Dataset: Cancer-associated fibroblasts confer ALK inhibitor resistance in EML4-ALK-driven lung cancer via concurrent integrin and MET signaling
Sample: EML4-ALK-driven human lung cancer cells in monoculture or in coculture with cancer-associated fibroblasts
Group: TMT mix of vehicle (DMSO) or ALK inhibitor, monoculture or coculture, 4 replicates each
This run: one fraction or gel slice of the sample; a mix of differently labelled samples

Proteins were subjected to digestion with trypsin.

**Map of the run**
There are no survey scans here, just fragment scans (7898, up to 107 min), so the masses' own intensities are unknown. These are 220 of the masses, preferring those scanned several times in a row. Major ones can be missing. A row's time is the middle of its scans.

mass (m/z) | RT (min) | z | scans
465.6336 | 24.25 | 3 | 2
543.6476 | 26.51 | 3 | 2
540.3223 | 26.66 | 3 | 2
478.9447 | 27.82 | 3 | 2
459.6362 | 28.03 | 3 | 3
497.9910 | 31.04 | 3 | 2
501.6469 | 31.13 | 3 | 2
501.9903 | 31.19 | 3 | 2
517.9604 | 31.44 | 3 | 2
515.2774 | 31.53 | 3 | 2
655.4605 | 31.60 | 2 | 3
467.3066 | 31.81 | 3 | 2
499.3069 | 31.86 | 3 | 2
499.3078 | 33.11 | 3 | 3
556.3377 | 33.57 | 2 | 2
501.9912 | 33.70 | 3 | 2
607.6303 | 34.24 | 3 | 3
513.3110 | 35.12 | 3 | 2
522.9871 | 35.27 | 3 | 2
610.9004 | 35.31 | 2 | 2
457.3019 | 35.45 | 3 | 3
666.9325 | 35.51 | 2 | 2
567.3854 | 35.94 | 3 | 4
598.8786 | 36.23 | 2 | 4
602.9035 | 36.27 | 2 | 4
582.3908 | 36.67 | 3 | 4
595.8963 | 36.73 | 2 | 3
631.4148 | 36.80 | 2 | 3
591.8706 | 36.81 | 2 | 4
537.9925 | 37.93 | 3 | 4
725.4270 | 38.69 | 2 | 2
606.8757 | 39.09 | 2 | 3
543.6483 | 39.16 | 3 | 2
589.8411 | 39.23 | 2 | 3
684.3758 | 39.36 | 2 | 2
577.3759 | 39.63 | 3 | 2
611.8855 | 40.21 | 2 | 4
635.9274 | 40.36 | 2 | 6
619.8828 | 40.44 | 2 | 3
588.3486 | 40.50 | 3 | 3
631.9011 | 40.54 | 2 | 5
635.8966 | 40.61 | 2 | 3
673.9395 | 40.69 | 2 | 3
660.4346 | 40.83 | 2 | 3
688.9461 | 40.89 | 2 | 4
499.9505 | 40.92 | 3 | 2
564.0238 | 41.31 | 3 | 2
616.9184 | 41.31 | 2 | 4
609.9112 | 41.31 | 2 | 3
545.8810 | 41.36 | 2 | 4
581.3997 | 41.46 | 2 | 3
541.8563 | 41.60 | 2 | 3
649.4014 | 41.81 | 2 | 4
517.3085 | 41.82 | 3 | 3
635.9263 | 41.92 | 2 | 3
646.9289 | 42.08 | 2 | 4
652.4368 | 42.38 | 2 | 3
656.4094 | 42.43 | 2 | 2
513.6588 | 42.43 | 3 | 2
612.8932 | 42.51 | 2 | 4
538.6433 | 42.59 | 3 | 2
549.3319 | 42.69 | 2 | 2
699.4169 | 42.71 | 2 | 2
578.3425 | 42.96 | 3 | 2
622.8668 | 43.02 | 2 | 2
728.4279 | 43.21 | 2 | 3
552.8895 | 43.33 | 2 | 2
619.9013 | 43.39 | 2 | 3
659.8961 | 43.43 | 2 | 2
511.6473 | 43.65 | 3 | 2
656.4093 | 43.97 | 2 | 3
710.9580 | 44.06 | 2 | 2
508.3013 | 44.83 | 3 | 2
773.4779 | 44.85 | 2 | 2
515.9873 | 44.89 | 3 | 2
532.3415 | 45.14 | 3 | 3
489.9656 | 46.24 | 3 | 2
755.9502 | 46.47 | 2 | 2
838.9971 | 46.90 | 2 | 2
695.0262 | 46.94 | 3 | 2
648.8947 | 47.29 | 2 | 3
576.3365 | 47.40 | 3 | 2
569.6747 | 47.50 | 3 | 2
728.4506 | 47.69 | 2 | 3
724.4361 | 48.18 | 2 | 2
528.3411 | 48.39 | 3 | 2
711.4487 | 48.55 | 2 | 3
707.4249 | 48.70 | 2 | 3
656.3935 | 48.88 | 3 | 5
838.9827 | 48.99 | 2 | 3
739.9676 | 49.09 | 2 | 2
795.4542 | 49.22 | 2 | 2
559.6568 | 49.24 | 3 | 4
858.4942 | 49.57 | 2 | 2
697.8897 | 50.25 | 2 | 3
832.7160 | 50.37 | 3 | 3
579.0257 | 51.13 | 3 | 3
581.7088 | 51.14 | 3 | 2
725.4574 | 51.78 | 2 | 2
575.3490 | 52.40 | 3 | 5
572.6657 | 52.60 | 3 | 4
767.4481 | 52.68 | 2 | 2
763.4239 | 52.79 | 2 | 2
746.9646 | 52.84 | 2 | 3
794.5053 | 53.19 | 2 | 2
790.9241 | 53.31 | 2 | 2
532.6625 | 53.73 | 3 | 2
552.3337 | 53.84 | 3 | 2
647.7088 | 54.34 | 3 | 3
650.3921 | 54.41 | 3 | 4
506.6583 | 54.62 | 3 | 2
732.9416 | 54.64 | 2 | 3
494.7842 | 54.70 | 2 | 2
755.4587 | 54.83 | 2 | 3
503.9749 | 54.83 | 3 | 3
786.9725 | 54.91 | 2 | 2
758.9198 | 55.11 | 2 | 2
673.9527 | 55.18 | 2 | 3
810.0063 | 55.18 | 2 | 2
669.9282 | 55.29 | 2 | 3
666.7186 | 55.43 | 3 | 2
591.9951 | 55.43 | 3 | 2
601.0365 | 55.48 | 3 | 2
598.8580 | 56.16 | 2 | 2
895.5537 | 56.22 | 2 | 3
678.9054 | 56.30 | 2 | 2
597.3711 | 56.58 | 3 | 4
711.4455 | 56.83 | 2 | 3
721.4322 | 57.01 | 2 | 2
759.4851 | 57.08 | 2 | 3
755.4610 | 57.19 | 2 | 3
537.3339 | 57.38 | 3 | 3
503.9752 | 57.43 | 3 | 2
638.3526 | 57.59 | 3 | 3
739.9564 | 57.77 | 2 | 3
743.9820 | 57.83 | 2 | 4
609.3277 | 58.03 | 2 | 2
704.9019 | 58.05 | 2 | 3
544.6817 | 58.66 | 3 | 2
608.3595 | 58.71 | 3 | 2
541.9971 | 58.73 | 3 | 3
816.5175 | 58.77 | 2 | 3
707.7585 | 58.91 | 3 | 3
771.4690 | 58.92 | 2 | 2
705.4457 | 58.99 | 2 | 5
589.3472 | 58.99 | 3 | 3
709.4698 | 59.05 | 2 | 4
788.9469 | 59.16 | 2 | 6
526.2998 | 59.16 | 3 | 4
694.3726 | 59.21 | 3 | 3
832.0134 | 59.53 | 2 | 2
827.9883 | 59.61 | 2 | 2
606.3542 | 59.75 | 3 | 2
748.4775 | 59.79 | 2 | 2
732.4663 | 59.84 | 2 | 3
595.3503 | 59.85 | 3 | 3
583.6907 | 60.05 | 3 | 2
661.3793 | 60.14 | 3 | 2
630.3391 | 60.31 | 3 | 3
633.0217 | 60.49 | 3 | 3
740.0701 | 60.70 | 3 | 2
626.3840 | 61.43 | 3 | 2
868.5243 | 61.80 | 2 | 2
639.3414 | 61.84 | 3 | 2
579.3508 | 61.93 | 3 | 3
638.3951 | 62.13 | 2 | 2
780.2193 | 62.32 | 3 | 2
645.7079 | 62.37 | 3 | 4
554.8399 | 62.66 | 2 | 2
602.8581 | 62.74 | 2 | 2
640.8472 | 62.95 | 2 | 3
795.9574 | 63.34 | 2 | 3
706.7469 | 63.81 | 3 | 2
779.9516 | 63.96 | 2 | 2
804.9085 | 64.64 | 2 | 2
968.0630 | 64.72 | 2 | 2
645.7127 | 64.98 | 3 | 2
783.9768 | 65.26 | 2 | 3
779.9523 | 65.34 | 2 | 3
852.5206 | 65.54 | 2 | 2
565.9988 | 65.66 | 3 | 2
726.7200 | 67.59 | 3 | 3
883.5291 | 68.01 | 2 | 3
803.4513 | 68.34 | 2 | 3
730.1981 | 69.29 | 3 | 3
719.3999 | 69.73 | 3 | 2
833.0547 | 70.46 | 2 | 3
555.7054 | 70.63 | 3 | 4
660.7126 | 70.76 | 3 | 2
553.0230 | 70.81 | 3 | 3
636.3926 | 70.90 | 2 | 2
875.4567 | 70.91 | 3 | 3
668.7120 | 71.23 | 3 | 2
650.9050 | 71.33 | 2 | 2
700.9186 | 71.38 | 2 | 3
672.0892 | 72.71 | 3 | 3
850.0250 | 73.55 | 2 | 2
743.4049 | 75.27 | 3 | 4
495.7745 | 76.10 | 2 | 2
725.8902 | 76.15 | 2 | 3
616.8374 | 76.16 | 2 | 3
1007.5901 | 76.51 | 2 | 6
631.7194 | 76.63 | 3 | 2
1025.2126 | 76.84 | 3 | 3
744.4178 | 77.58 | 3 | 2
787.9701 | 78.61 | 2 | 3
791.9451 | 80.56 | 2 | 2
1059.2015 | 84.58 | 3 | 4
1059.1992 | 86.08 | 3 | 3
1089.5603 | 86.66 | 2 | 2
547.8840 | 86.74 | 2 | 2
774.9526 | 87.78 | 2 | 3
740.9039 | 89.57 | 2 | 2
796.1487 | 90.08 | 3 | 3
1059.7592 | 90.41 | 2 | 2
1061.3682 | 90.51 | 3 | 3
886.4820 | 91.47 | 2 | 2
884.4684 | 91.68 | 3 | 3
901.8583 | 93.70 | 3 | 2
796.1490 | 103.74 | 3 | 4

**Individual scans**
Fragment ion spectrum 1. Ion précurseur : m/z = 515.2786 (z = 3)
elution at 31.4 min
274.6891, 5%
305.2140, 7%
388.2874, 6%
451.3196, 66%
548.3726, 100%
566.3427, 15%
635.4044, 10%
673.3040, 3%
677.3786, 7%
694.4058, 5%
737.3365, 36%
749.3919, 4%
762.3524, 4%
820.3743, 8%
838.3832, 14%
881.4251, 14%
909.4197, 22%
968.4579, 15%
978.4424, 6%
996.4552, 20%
Candidates:
* FFRNGDTASPK[TMTpro] (99%)
Source protein: Protein disulfide-isomerase (P4HB, P07237)
Labelled peaks:
mz,ion
451.3196,y1
548.3726,y2
274.6891,y2(2+)
635.4044,y3
737.3365,b6
838.3832,b7
909.4197,b8
996.4552,b9
820.3743,b7-H2O
978.4424,b9-H2O
881.4251,a8
968.4579,a9
305.2140,whole tag

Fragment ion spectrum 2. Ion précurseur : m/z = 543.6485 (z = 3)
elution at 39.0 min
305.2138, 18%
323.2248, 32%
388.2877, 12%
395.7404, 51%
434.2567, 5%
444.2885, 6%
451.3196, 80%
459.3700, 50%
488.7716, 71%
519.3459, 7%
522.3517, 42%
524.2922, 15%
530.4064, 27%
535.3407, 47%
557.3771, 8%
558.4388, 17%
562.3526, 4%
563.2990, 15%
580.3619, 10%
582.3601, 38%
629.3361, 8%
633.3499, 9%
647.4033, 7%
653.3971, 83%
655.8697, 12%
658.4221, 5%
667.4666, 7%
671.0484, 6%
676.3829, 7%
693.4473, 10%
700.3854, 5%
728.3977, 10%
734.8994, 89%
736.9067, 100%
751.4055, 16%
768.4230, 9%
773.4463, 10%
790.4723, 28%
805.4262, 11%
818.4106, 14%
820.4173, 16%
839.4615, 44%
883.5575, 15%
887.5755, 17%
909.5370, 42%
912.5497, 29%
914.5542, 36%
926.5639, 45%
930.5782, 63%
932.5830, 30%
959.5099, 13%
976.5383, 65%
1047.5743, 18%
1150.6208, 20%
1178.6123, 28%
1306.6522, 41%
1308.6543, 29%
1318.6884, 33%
Candidates:
* [TMTpro]-RLTDADAMK[TMTpro] (99%)
Source protein: ATP synthase F(1) complex subunit alpha, mitochondrial (ATP5F1A, P25705)
Labelled peaks:
mz,ion
451.3196,y1
582.3601,y2
653.3971,y3
768.4230,y4
839.4615,y5
790.4723,b4
395.7404,b4(2+)
976.5383,b6
488.7716,b6(2+)
1047.5743,b7
524.2922,b7(2+)
1178.6123,b8
557.3771,b2-NH3
658.4221,b3-NH3
773.4463,b4-NH3
959.5099,b6-NH3
1150.6208,a8
305.2138,whole tag

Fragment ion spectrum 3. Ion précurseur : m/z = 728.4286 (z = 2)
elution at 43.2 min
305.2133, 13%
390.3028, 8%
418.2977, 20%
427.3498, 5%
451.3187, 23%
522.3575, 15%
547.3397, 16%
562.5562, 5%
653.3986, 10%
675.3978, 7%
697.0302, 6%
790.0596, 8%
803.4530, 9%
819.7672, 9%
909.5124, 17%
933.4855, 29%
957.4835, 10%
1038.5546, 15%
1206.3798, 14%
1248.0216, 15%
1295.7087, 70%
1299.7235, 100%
Candidates:
* [TMTpro]-LEQQMAK[TMTpro] (99%)
Source protein: Coronin-1C (CORO1C, Q9ULV4)
Labelled peaks:
mz,ion
451.3187,y1
522.3575,y2
653.3986,y3
909.5124,y5
1038.5546,y6
418.2977,b1
547.3397,b2
675.3978,b3
803.4530,b4
390.3028,a1
305.2133,whole tag

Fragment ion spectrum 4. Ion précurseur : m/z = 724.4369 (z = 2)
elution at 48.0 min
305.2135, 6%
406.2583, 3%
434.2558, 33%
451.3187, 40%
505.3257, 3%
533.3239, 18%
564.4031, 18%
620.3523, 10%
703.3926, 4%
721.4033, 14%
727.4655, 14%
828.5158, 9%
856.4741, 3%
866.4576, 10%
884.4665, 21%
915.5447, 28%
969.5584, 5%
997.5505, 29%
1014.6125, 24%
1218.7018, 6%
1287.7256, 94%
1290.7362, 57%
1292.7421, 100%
Candidates:
* [TMTpro]-EVSTYIK[TMTpro] (99%)
Source protein: Elongation factor 1-alpha 1 (EEF1A1, P68104) (or a close relative)
Labelled peaks:
mz,ion
451.3187,y1
564.4031,y2
727.4655,y3
828.5158,y4
915.5447,y5
1014.6125,y6
434.2558,b1
533.3239,b2
620.3523,b3
721.4033,b4
884.4665,b5
997.5505,b6
703.3926,b4-H2O
866.4576,b5-H2O
406.2583,a1
505.3257,a2
856.4741,a5
969.5584,a6
305.2135,whole tag

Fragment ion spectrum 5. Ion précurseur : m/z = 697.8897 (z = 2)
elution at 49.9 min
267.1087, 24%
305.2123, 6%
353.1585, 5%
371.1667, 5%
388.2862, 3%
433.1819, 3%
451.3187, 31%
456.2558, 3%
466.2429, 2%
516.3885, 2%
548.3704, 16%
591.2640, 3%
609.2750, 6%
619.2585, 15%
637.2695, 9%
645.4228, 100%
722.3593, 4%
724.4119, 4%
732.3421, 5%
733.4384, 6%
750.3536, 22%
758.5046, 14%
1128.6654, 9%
Candidates:
* [Acetyl]-SHPSWLPPK[TMTpro] (99%)
Source protein: Lipoma-preferred partner (LPP, Q93052)
Labelled peaks:
mz,ion
451.3187,y1
548.3704,y2
645.4228,y3
758.5046,y4
1128.6654,y7
267.1087,b2
637.2695,b5
750.3536,b6
433.1819,b4-H2O
619.2585,b5-H2O
732.3421,b6-H2O
609.2750,a5
722.3593,a6
353.1585,int(PSW-H2O)
371.1667,int(PSW)
305.2123,whole tag

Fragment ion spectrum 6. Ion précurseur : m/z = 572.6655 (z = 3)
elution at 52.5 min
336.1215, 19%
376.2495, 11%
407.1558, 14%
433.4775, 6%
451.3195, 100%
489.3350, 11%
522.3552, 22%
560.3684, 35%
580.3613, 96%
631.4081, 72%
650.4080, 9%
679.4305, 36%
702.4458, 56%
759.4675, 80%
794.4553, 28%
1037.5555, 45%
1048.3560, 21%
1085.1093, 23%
Candidates:
* [TMTpro]-ALAAAGYDVEK[TMTpro] (99%)
Source protein: Histone H1.4 (H1-4, P10412) (or a close relative)
Labelled peaks:
mz,ion
451.3195,y1
580.3613,y2
679.4305,y3
794.4553,y4
376.2495,b1
489.3350,b2
560.3684,b3
631.4081,b4
702.4458,b5
759.4675,b6
1037.5555,b8
407.1558,int(AGYD)

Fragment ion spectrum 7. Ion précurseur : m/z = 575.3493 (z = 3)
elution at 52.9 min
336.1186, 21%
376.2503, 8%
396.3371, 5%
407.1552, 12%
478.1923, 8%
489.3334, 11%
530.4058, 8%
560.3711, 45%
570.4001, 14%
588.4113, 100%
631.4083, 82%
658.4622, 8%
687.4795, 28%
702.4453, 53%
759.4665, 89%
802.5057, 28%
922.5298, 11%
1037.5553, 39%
Candidates:
* [TMTpro]-LAVVDEWRK[TMTpro] (95%)
Source protein: N-acylneuraminate cytidylyltransferase (CMAS, Q8NFW8)
Labelled peaks:
mz,ion
922.5298,y4
1037.5553,y5
489.3334,b2
588.4113,b3
687.4795,b4
802.5057,b5
570.4001,b3-H2O

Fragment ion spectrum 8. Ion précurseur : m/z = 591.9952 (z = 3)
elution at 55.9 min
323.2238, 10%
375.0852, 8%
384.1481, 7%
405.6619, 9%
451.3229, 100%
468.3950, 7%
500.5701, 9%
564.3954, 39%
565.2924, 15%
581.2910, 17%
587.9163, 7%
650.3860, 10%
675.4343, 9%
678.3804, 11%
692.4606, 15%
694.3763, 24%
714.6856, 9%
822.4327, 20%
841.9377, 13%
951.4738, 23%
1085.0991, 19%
Candidates:
* [TMTpro]-M[Oxidation]EIQEMQLK[TMTpro] (60%)
* [TMTpro]-M[Oxidation]ELQEMQLK[TMTpro] (40%)
Mass alone cannot separate the I and L versions.
Source protein: Tropomyosin alpha-4 chain (TPM4, P67936) (or a close relative)
Labelled peaks (first sequence):
mz,ion
451.3229,y1
692.4606,y3
581.2910,b2
694.3763,b3
822.4327,b4
951.4738,b5
675.4343,y3-NH3

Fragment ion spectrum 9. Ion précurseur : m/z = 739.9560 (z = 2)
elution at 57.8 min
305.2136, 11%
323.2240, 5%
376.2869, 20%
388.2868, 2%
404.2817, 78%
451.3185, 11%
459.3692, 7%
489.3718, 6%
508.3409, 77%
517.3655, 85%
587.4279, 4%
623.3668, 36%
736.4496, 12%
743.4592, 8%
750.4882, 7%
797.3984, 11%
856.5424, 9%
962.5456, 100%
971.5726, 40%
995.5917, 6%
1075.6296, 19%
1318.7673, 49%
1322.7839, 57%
Candidates:
* [TMTpro]-VIPELN[Deamidated]GK[TMTpro] (99%)
Source protein: Glyceraldehyde-3-phosphate dehydrogenase (GAPDH, P04406)
Labelled peaks:
mz,ion
451.3185,y1
508.3409,y2
623.3668,y3
736.4496,y4
962.5456,y6
1075.6296,y7
404.2817,b1
517.3655,b2
743.4592,b4
856.5424,b5
971.5726,b6
376.2869,a1
489.3718,a2
305.2136,whole tag

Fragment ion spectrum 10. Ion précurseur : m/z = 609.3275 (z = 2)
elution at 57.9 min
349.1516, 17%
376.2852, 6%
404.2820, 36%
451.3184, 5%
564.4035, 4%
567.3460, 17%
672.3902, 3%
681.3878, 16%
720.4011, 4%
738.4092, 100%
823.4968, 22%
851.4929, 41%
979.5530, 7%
Candidates:
* [TMTpro]-VYNGLQGY (99%)
Source protein: DnaJ homolog subfamily B member 11 (DNAJB11, Q9UBS4)
Labelled peaks:
mz,ion
404.2820,b1
567.3460,b2
681.3878,b3
738.4092,b4
851.4929,b5
979.5530,b6
349.1516,y3-H2O
720.4011,b4-H2O
376.2852,a1
823.4968,a5

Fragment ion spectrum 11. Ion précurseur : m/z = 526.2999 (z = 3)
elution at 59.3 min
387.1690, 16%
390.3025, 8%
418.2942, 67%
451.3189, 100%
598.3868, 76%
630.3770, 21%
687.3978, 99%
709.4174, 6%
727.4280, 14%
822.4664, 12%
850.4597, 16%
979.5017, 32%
Candidates:
* [TMTpro]-LPDGYEFK[TMTpro] (99%)
Source protein: Galectin-1 (LGALS1, P09382)
Labelled peaks:
mz,ion
451.3189,y1
598.3868,y2
727.4280,y3
418.2942,b1
630.3770,b3
687.3978,b4
850.4597,b5
979.5017,b6
709.4174,y3-H2O
390.3025,a1
822.4664,a5

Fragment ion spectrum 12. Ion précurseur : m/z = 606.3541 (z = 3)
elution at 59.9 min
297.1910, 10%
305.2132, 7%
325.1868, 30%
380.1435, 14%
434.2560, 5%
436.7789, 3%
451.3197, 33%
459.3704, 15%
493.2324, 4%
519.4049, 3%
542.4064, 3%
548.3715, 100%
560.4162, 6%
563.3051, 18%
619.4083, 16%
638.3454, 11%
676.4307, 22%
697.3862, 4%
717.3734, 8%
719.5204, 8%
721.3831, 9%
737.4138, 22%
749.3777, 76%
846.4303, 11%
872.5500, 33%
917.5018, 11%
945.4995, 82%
Candidates:
* [TMTpro]-EEWPVPGVAPK[TMTpro] (99%)
Source protein: Phostensin (PPP1R18, Q6NYC8)
Labelled peaks:
mz,ion
451.3197,y1
548.3715,y2
619.4083,y3
872.5500,y6
436.7789,y6(2+)
434.2560,b1
749.3777,b3
846.4303,b4
945.4995,b5
721.3831,a3
917.5018,a5
325.1868,int(PGVA)
305.2132,whole tag

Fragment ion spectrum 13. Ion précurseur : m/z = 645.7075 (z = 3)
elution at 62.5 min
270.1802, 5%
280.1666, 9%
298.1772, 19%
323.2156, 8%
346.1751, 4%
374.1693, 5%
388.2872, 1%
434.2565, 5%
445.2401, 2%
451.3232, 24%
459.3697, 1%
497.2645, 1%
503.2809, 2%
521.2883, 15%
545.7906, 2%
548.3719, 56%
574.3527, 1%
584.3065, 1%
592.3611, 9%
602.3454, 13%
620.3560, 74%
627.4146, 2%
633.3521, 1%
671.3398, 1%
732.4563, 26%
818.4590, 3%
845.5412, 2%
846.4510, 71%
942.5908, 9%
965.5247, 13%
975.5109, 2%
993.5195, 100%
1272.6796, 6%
Candidates:
* [TMTpro]-ESVPEFPLSPPK[TMTpro] (99%)
Source protein: Stathmin (STMN1, P16949)
Labelled peaks:
mz,ion
451.3232,y1
548.3719,y2
323.2156,y3(2+)
732.4563,y4
845.5412,y5
942.5908,y6
434.2565,b1
521.2883,b2
620.3560,b3
846.4510,b5
993.5195,b6
627.4146,y3-H2O
503.2809,b2-H2O
602.3454,b3-H2O
975.5109,b6-H2O
1272.6796,b9-H2O
592.3611,a3
818.4590,a5
965.5247,a6
280.1666,int(PLS-H2O)
298.1772,int(PLS)
374.1693,int(PEF)
445.2401,int(FPLS)
584.3065,int(PEFPL)
671.3398,int(PEFPLS)

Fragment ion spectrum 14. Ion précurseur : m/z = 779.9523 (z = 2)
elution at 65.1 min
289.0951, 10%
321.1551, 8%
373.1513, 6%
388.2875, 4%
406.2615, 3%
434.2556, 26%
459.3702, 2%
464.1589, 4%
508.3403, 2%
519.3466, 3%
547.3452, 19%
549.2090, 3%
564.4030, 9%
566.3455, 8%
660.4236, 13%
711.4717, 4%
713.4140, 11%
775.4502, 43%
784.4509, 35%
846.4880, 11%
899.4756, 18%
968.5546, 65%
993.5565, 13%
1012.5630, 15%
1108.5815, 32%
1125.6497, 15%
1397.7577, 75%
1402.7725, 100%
Candidates:
* [TMTpro]-EILDAFDK[TMTpro] (99%)
Source protein: Prosaposin (PSAP, P07602)
Labelled peaks:
mz,ion
566.3455,y2
713.4140,y3
784.4509,y4
899.4756,y5
1012.5630,y6
1125.6497,y7
434.2556,b1
547.3452,b2
660.4236,b3
775.4502,b4
846.4880,b5
993.5565,b6
1108.5815,b7
406.2615,a1
519.3466,a2

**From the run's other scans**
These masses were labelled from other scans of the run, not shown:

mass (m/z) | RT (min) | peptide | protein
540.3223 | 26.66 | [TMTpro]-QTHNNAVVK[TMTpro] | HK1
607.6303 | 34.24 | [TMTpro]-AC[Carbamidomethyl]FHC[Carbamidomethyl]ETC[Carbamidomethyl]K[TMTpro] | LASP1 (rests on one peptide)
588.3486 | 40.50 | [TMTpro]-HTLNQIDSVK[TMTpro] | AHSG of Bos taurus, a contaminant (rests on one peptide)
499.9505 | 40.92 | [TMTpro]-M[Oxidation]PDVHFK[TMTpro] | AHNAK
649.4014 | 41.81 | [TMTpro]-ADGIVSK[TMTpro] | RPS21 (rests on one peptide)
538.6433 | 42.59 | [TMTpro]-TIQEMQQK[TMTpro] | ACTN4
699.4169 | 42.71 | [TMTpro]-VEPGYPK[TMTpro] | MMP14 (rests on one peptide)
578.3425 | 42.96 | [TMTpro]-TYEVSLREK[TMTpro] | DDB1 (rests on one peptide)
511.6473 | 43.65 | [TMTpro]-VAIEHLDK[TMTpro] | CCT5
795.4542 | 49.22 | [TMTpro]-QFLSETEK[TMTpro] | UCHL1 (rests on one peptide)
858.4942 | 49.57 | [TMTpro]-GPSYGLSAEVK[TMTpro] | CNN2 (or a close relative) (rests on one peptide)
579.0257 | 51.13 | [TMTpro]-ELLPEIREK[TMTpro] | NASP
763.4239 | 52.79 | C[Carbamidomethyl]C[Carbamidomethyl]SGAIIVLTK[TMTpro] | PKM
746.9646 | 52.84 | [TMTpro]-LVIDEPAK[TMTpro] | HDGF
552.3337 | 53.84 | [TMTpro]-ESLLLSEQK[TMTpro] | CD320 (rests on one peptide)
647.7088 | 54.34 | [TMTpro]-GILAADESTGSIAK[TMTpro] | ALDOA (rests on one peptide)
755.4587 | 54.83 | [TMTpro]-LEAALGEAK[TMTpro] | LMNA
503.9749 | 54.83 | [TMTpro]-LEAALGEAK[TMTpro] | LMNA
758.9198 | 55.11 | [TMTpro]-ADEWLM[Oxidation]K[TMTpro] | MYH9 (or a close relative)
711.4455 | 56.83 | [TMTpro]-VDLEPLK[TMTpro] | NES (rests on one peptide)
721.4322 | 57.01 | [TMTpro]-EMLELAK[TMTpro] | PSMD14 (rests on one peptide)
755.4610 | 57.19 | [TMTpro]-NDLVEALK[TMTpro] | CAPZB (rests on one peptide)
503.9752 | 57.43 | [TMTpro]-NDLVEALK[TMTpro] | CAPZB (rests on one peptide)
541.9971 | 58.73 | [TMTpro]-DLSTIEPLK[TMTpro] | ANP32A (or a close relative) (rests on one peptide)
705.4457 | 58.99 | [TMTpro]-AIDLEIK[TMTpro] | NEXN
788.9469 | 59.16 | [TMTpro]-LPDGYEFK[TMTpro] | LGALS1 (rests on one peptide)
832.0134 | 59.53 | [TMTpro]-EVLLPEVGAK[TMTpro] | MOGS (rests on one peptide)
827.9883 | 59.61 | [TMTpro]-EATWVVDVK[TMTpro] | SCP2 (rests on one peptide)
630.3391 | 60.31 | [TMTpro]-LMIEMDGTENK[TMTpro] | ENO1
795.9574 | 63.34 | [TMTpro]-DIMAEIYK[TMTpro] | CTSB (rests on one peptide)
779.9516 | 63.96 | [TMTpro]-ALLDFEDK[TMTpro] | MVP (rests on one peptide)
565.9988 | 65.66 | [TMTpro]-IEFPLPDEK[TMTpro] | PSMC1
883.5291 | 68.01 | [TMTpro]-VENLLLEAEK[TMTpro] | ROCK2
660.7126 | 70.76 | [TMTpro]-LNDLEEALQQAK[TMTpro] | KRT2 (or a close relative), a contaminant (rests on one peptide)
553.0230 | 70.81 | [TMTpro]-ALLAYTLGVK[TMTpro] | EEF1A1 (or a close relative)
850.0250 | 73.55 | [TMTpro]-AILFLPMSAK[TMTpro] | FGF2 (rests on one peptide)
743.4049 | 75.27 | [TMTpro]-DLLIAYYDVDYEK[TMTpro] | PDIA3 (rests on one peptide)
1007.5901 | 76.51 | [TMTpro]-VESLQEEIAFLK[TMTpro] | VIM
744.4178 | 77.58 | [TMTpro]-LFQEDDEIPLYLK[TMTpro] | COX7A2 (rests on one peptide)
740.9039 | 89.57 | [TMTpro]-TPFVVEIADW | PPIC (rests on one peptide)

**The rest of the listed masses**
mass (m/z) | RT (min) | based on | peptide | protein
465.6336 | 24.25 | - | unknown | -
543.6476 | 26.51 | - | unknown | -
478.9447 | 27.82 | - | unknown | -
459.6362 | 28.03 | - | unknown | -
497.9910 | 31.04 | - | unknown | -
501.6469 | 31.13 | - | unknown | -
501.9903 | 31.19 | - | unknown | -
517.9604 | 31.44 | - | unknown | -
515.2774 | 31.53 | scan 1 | FFRNGDTASPK[TMTpro] | P4HB
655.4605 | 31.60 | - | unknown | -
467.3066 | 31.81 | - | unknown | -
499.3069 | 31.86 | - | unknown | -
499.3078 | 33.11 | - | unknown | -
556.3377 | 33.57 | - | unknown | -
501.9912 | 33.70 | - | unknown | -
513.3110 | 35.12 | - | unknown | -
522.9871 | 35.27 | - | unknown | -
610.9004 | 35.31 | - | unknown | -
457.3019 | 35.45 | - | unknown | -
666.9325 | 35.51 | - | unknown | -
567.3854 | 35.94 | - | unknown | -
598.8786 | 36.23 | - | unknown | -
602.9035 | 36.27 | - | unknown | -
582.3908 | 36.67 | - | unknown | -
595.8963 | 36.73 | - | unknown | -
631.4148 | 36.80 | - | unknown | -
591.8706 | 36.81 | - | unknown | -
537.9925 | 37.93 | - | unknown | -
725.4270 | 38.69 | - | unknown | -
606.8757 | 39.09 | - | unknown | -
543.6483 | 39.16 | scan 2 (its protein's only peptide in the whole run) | [TMTpro]-RLTDADAMK[TMTpro] | ATP5F1A (rests on one peptide)
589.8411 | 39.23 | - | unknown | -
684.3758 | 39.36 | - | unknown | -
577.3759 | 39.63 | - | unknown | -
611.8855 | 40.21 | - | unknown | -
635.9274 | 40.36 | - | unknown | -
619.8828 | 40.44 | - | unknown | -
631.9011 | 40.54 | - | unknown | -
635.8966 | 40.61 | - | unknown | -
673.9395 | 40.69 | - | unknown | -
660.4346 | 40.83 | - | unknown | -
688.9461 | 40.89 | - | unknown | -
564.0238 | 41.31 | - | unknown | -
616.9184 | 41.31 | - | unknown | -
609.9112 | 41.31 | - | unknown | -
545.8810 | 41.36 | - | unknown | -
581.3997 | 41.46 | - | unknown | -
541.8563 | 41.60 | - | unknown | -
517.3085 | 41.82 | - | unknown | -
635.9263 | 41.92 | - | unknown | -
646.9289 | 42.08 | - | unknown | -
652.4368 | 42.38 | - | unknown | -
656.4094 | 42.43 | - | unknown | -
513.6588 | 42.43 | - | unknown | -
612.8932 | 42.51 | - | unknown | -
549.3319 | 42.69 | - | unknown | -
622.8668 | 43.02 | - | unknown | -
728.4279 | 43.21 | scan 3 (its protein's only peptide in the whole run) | [TMTpro]-LEQQMAK[TMTpro] | CORO1C (rests on one peptide)
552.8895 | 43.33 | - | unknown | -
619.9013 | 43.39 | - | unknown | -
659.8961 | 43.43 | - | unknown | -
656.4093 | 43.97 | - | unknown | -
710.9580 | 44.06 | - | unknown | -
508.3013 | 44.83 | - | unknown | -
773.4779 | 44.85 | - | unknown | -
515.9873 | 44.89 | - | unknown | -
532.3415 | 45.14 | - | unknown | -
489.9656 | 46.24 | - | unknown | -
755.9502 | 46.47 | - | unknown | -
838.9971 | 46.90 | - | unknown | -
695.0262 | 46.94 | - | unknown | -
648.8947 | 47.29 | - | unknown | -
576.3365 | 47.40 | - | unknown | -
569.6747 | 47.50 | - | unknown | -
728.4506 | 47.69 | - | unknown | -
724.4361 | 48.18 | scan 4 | [TMTpro]-EVSTYIK[TMTpro] | EEF1A1 (or a close relative)
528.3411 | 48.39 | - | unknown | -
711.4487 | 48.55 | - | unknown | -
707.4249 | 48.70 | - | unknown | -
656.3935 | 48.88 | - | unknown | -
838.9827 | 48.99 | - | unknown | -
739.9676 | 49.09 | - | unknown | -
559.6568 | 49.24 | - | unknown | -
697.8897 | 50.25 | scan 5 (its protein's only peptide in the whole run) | [Acetyl]-SHPSWLPPK[TMTpro] | LPP (rests on one peptide)
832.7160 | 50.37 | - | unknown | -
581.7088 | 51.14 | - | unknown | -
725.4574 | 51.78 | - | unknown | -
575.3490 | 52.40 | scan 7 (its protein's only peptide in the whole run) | [TMTpro]-LAVVDEWRK[TMTpro] | CMAS (rests on one peptide)
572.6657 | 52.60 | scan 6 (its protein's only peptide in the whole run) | [TMTpro]-ALAAAGYDVEK[TMTpro] | H1-4 (or a close relative) (rests on one peptide)
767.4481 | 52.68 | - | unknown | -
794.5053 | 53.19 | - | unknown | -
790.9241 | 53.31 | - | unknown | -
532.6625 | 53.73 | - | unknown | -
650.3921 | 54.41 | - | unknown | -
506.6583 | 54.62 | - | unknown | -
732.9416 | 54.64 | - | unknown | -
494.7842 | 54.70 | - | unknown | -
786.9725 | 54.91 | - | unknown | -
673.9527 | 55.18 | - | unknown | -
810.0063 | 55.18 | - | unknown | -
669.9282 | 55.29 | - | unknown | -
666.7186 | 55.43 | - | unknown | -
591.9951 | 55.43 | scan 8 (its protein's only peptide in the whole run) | [TMTpro]-M[Oxidation]EIQEMQLK[TMTpro] (I or L uncertain) | TPM4 (or a close relative) (rests on one peptide)
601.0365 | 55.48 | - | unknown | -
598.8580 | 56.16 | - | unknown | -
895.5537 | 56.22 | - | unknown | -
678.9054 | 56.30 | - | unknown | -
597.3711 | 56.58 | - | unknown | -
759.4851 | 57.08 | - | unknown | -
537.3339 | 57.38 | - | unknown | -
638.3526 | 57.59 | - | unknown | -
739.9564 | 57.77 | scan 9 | [TMTpro]-VIPELN[Deamidated]GK[TMTpro] | GAPDH
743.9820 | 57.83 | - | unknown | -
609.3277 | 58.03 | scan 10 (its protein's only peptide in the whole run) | [TMTpro]-VYNGLQGY | DNAJB11 (rests on one peptide)
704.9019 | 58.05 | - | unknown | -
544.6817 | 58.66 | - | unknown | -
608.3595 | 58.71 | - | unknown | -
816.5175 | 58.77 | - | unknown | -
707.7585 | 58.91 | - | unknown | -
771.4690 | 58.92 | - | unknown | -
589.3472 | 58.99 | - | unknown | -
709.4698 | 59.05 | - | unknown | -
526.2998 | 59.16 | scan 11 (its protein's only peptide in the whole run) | [TMTpro]-LPDGYEFK[TMTpro] | LGALS1 (rests on one peptide)
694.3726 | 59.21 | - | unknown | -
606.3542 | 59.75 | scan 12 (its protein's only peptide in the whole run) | [TMTpro]-EEWPVPGVAPK[TMTpro] | PPP1R18 (rests on one peptide)
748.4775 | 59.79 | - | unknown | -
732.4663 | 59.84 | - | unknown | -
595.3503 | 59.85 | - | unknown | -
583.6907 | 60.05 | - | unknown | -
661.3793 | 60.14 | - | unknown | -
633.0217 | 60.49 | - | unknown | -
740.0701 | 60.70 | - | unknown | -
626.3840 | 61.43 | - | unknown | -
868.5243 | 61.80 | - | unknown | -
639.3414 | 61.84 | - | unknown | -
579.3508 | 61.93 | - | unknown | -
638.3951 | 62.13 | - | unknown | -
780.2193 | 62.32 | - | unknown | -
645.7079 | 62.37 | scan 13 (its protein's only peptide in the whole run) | [TMTpro]-ESVPEFPLSPPK[TMTpro] | STMN1 (rests on one peptide)
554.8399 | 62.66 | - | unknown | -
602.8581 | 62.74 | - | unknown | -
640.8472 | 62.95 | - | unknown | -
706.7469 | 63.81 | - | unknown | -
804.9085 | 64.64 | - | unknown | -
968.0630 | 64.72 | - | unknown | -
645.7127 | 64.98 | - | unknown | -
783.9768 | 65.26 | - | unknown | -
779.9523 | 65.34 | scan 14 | [TMTpro]-EILDAFDK[TMTpro] | PSAP
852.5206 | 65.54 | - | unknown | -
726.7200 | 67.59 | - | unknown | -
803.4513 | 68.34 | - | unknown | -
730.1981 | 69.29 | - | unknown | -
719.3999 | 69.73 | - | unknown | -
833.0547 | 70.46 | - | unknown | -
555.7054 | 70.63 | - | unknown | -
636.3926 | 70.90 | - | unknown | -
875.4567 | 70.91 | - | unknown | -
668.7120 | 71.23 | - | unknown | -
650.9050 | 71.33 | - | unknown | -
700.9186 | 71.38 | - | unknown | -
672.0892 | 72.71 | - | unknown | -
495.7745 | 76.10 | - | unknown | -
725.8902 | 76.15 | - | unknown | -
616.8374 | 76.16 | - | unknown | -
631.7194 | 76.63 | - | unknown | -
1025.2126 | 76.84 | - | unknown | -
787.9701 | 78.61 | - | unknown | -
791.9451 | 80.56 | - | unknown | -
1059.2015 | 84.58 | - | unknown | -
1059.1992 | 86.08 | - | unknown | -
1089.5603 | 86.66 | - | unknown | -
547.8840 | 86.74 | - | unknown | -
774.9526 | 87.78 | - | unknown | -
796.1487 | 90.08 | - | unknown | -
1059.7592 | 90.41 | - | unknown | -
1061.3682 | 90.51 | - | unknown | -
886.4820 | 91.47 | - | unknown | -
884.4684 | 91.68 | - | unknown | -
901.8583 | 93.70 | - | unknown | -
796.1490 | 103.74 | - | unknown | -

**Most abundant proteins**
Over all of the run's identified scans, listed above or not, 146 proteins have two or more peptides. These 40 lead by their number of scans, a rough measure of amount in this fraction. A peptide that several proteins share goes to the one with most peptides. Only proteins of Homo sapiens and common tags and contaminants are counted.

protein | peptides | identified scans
Neuroblast differentiation-associated protein AHNAK (AHNAK, Q09666) | 14 | 21
Vimentin (VIM, P08670) | 6 | 21
Alpha-actinin-4 (ACTN4, O43707) | 5 | 11
Plectin (PLEC, Q15149) | 4 | 11
Prosaposin (PSAP, P07602) | 3 | 11
Microtubule-associated protein 4 (MAP4, P27816) | 5 | 10
Myosin-9 (MYH9, P35579) | 6 | 9
Endoplasmic reticulum chaperone BiP (HSPA5, P11021) | 4 | 9
Prelamin-A/C (LMNA, P02545) | 3 | 9
Alpha-enolase (ENO1, P06733) | 2 | 8
Microtubule-actin cross-linking factor 1, isoforms 1/2/3/4/5 (MACF1, Q9UPN3) | 7 | 7
DNA-dependent protein kinase catalytic subunit (PRKDC, P78527) | 5 | 7
Hexokinase-1 (HK1, P19367) | 4 | 7
Filamin-A (FLNA, P21333) | 3 | 7
Early endosome antigen 1 (EEA1, Q15075) | 4 | 6
Glyceraldehyde-3-phosphate dehydrogenase (GAPDH, P04406) | 2 | 6
Protein disulfide-isomerase A4 (PDIA4, P13667) | 2 | 6
Src substrate cortactin (CTTN, Q14247) | 2 | 6
Pyruvate kinase PKM (PKM, P14618) | 2 | 6
Cytoplasmic dynein 1 heavy chain 1 (DYNC1H1, Q14204) | 5 | 5
Dystonin (DST, Q03001) | 4 | 5
Golgin subfamily B member 1 (GOLGB1, Q14789) | 4 | 5
Adenylyl cyclase-associated protein 1 (CAP1, Q01518) | 4 | 5
Protein disulfide-isomerase (P4HB, P07237) | 3 | 5
Cytoplasmic dynein 1 light intermediate chain 2 (DYNC1LI2, O43237) | 3 | 5
Elongation factor 1-alpha 1 (EEF1A1, P68104) (or a close relative) | 3 | 5
Heat shock cognate 71 kDa protein (HSPA8, P11142) | 3 | 5
Dihydrolipoyllysine-residue acetyltransferase component of pyruvate dehydrogenase complex, mitochondrial (DLAT, P10515) | 3 | 5
Tyrosine--tRNA ligase, cytoplasmic (YARS1, P54577) | 3 | 5
Nuclear autoantigenic sperm protein (NASP, P49321) | 3 | 5
Hepatoma-derived growth factor (HDGF, P51858) | 2 | 5
Staphylococcal nuclease domain-containing protein 1 (SND1, Q7KZF4) | 2 | 5
Nucleolin (NCL, P19338) | 2 | 5
Vigilin (HDLBP, Q00341) | 2 | 5
26S proteasome regulatory subunit 4 (PSMC1, P62191) | 2 | 5
Importin-5 (IPO5, O00410) | 3 | 4
Rho-associated protein kinase 2 (ROCK2, O75116) | 3 | 4
Trifunctional enzyme subunit alpha, mitochondrial (HADHA, P40939) | 3 | 4
Laminin subunit beta-1 (LAMB1, P07942) | 3 | 4
Exportin-2 (CSE1L, P55060) | 3 | 4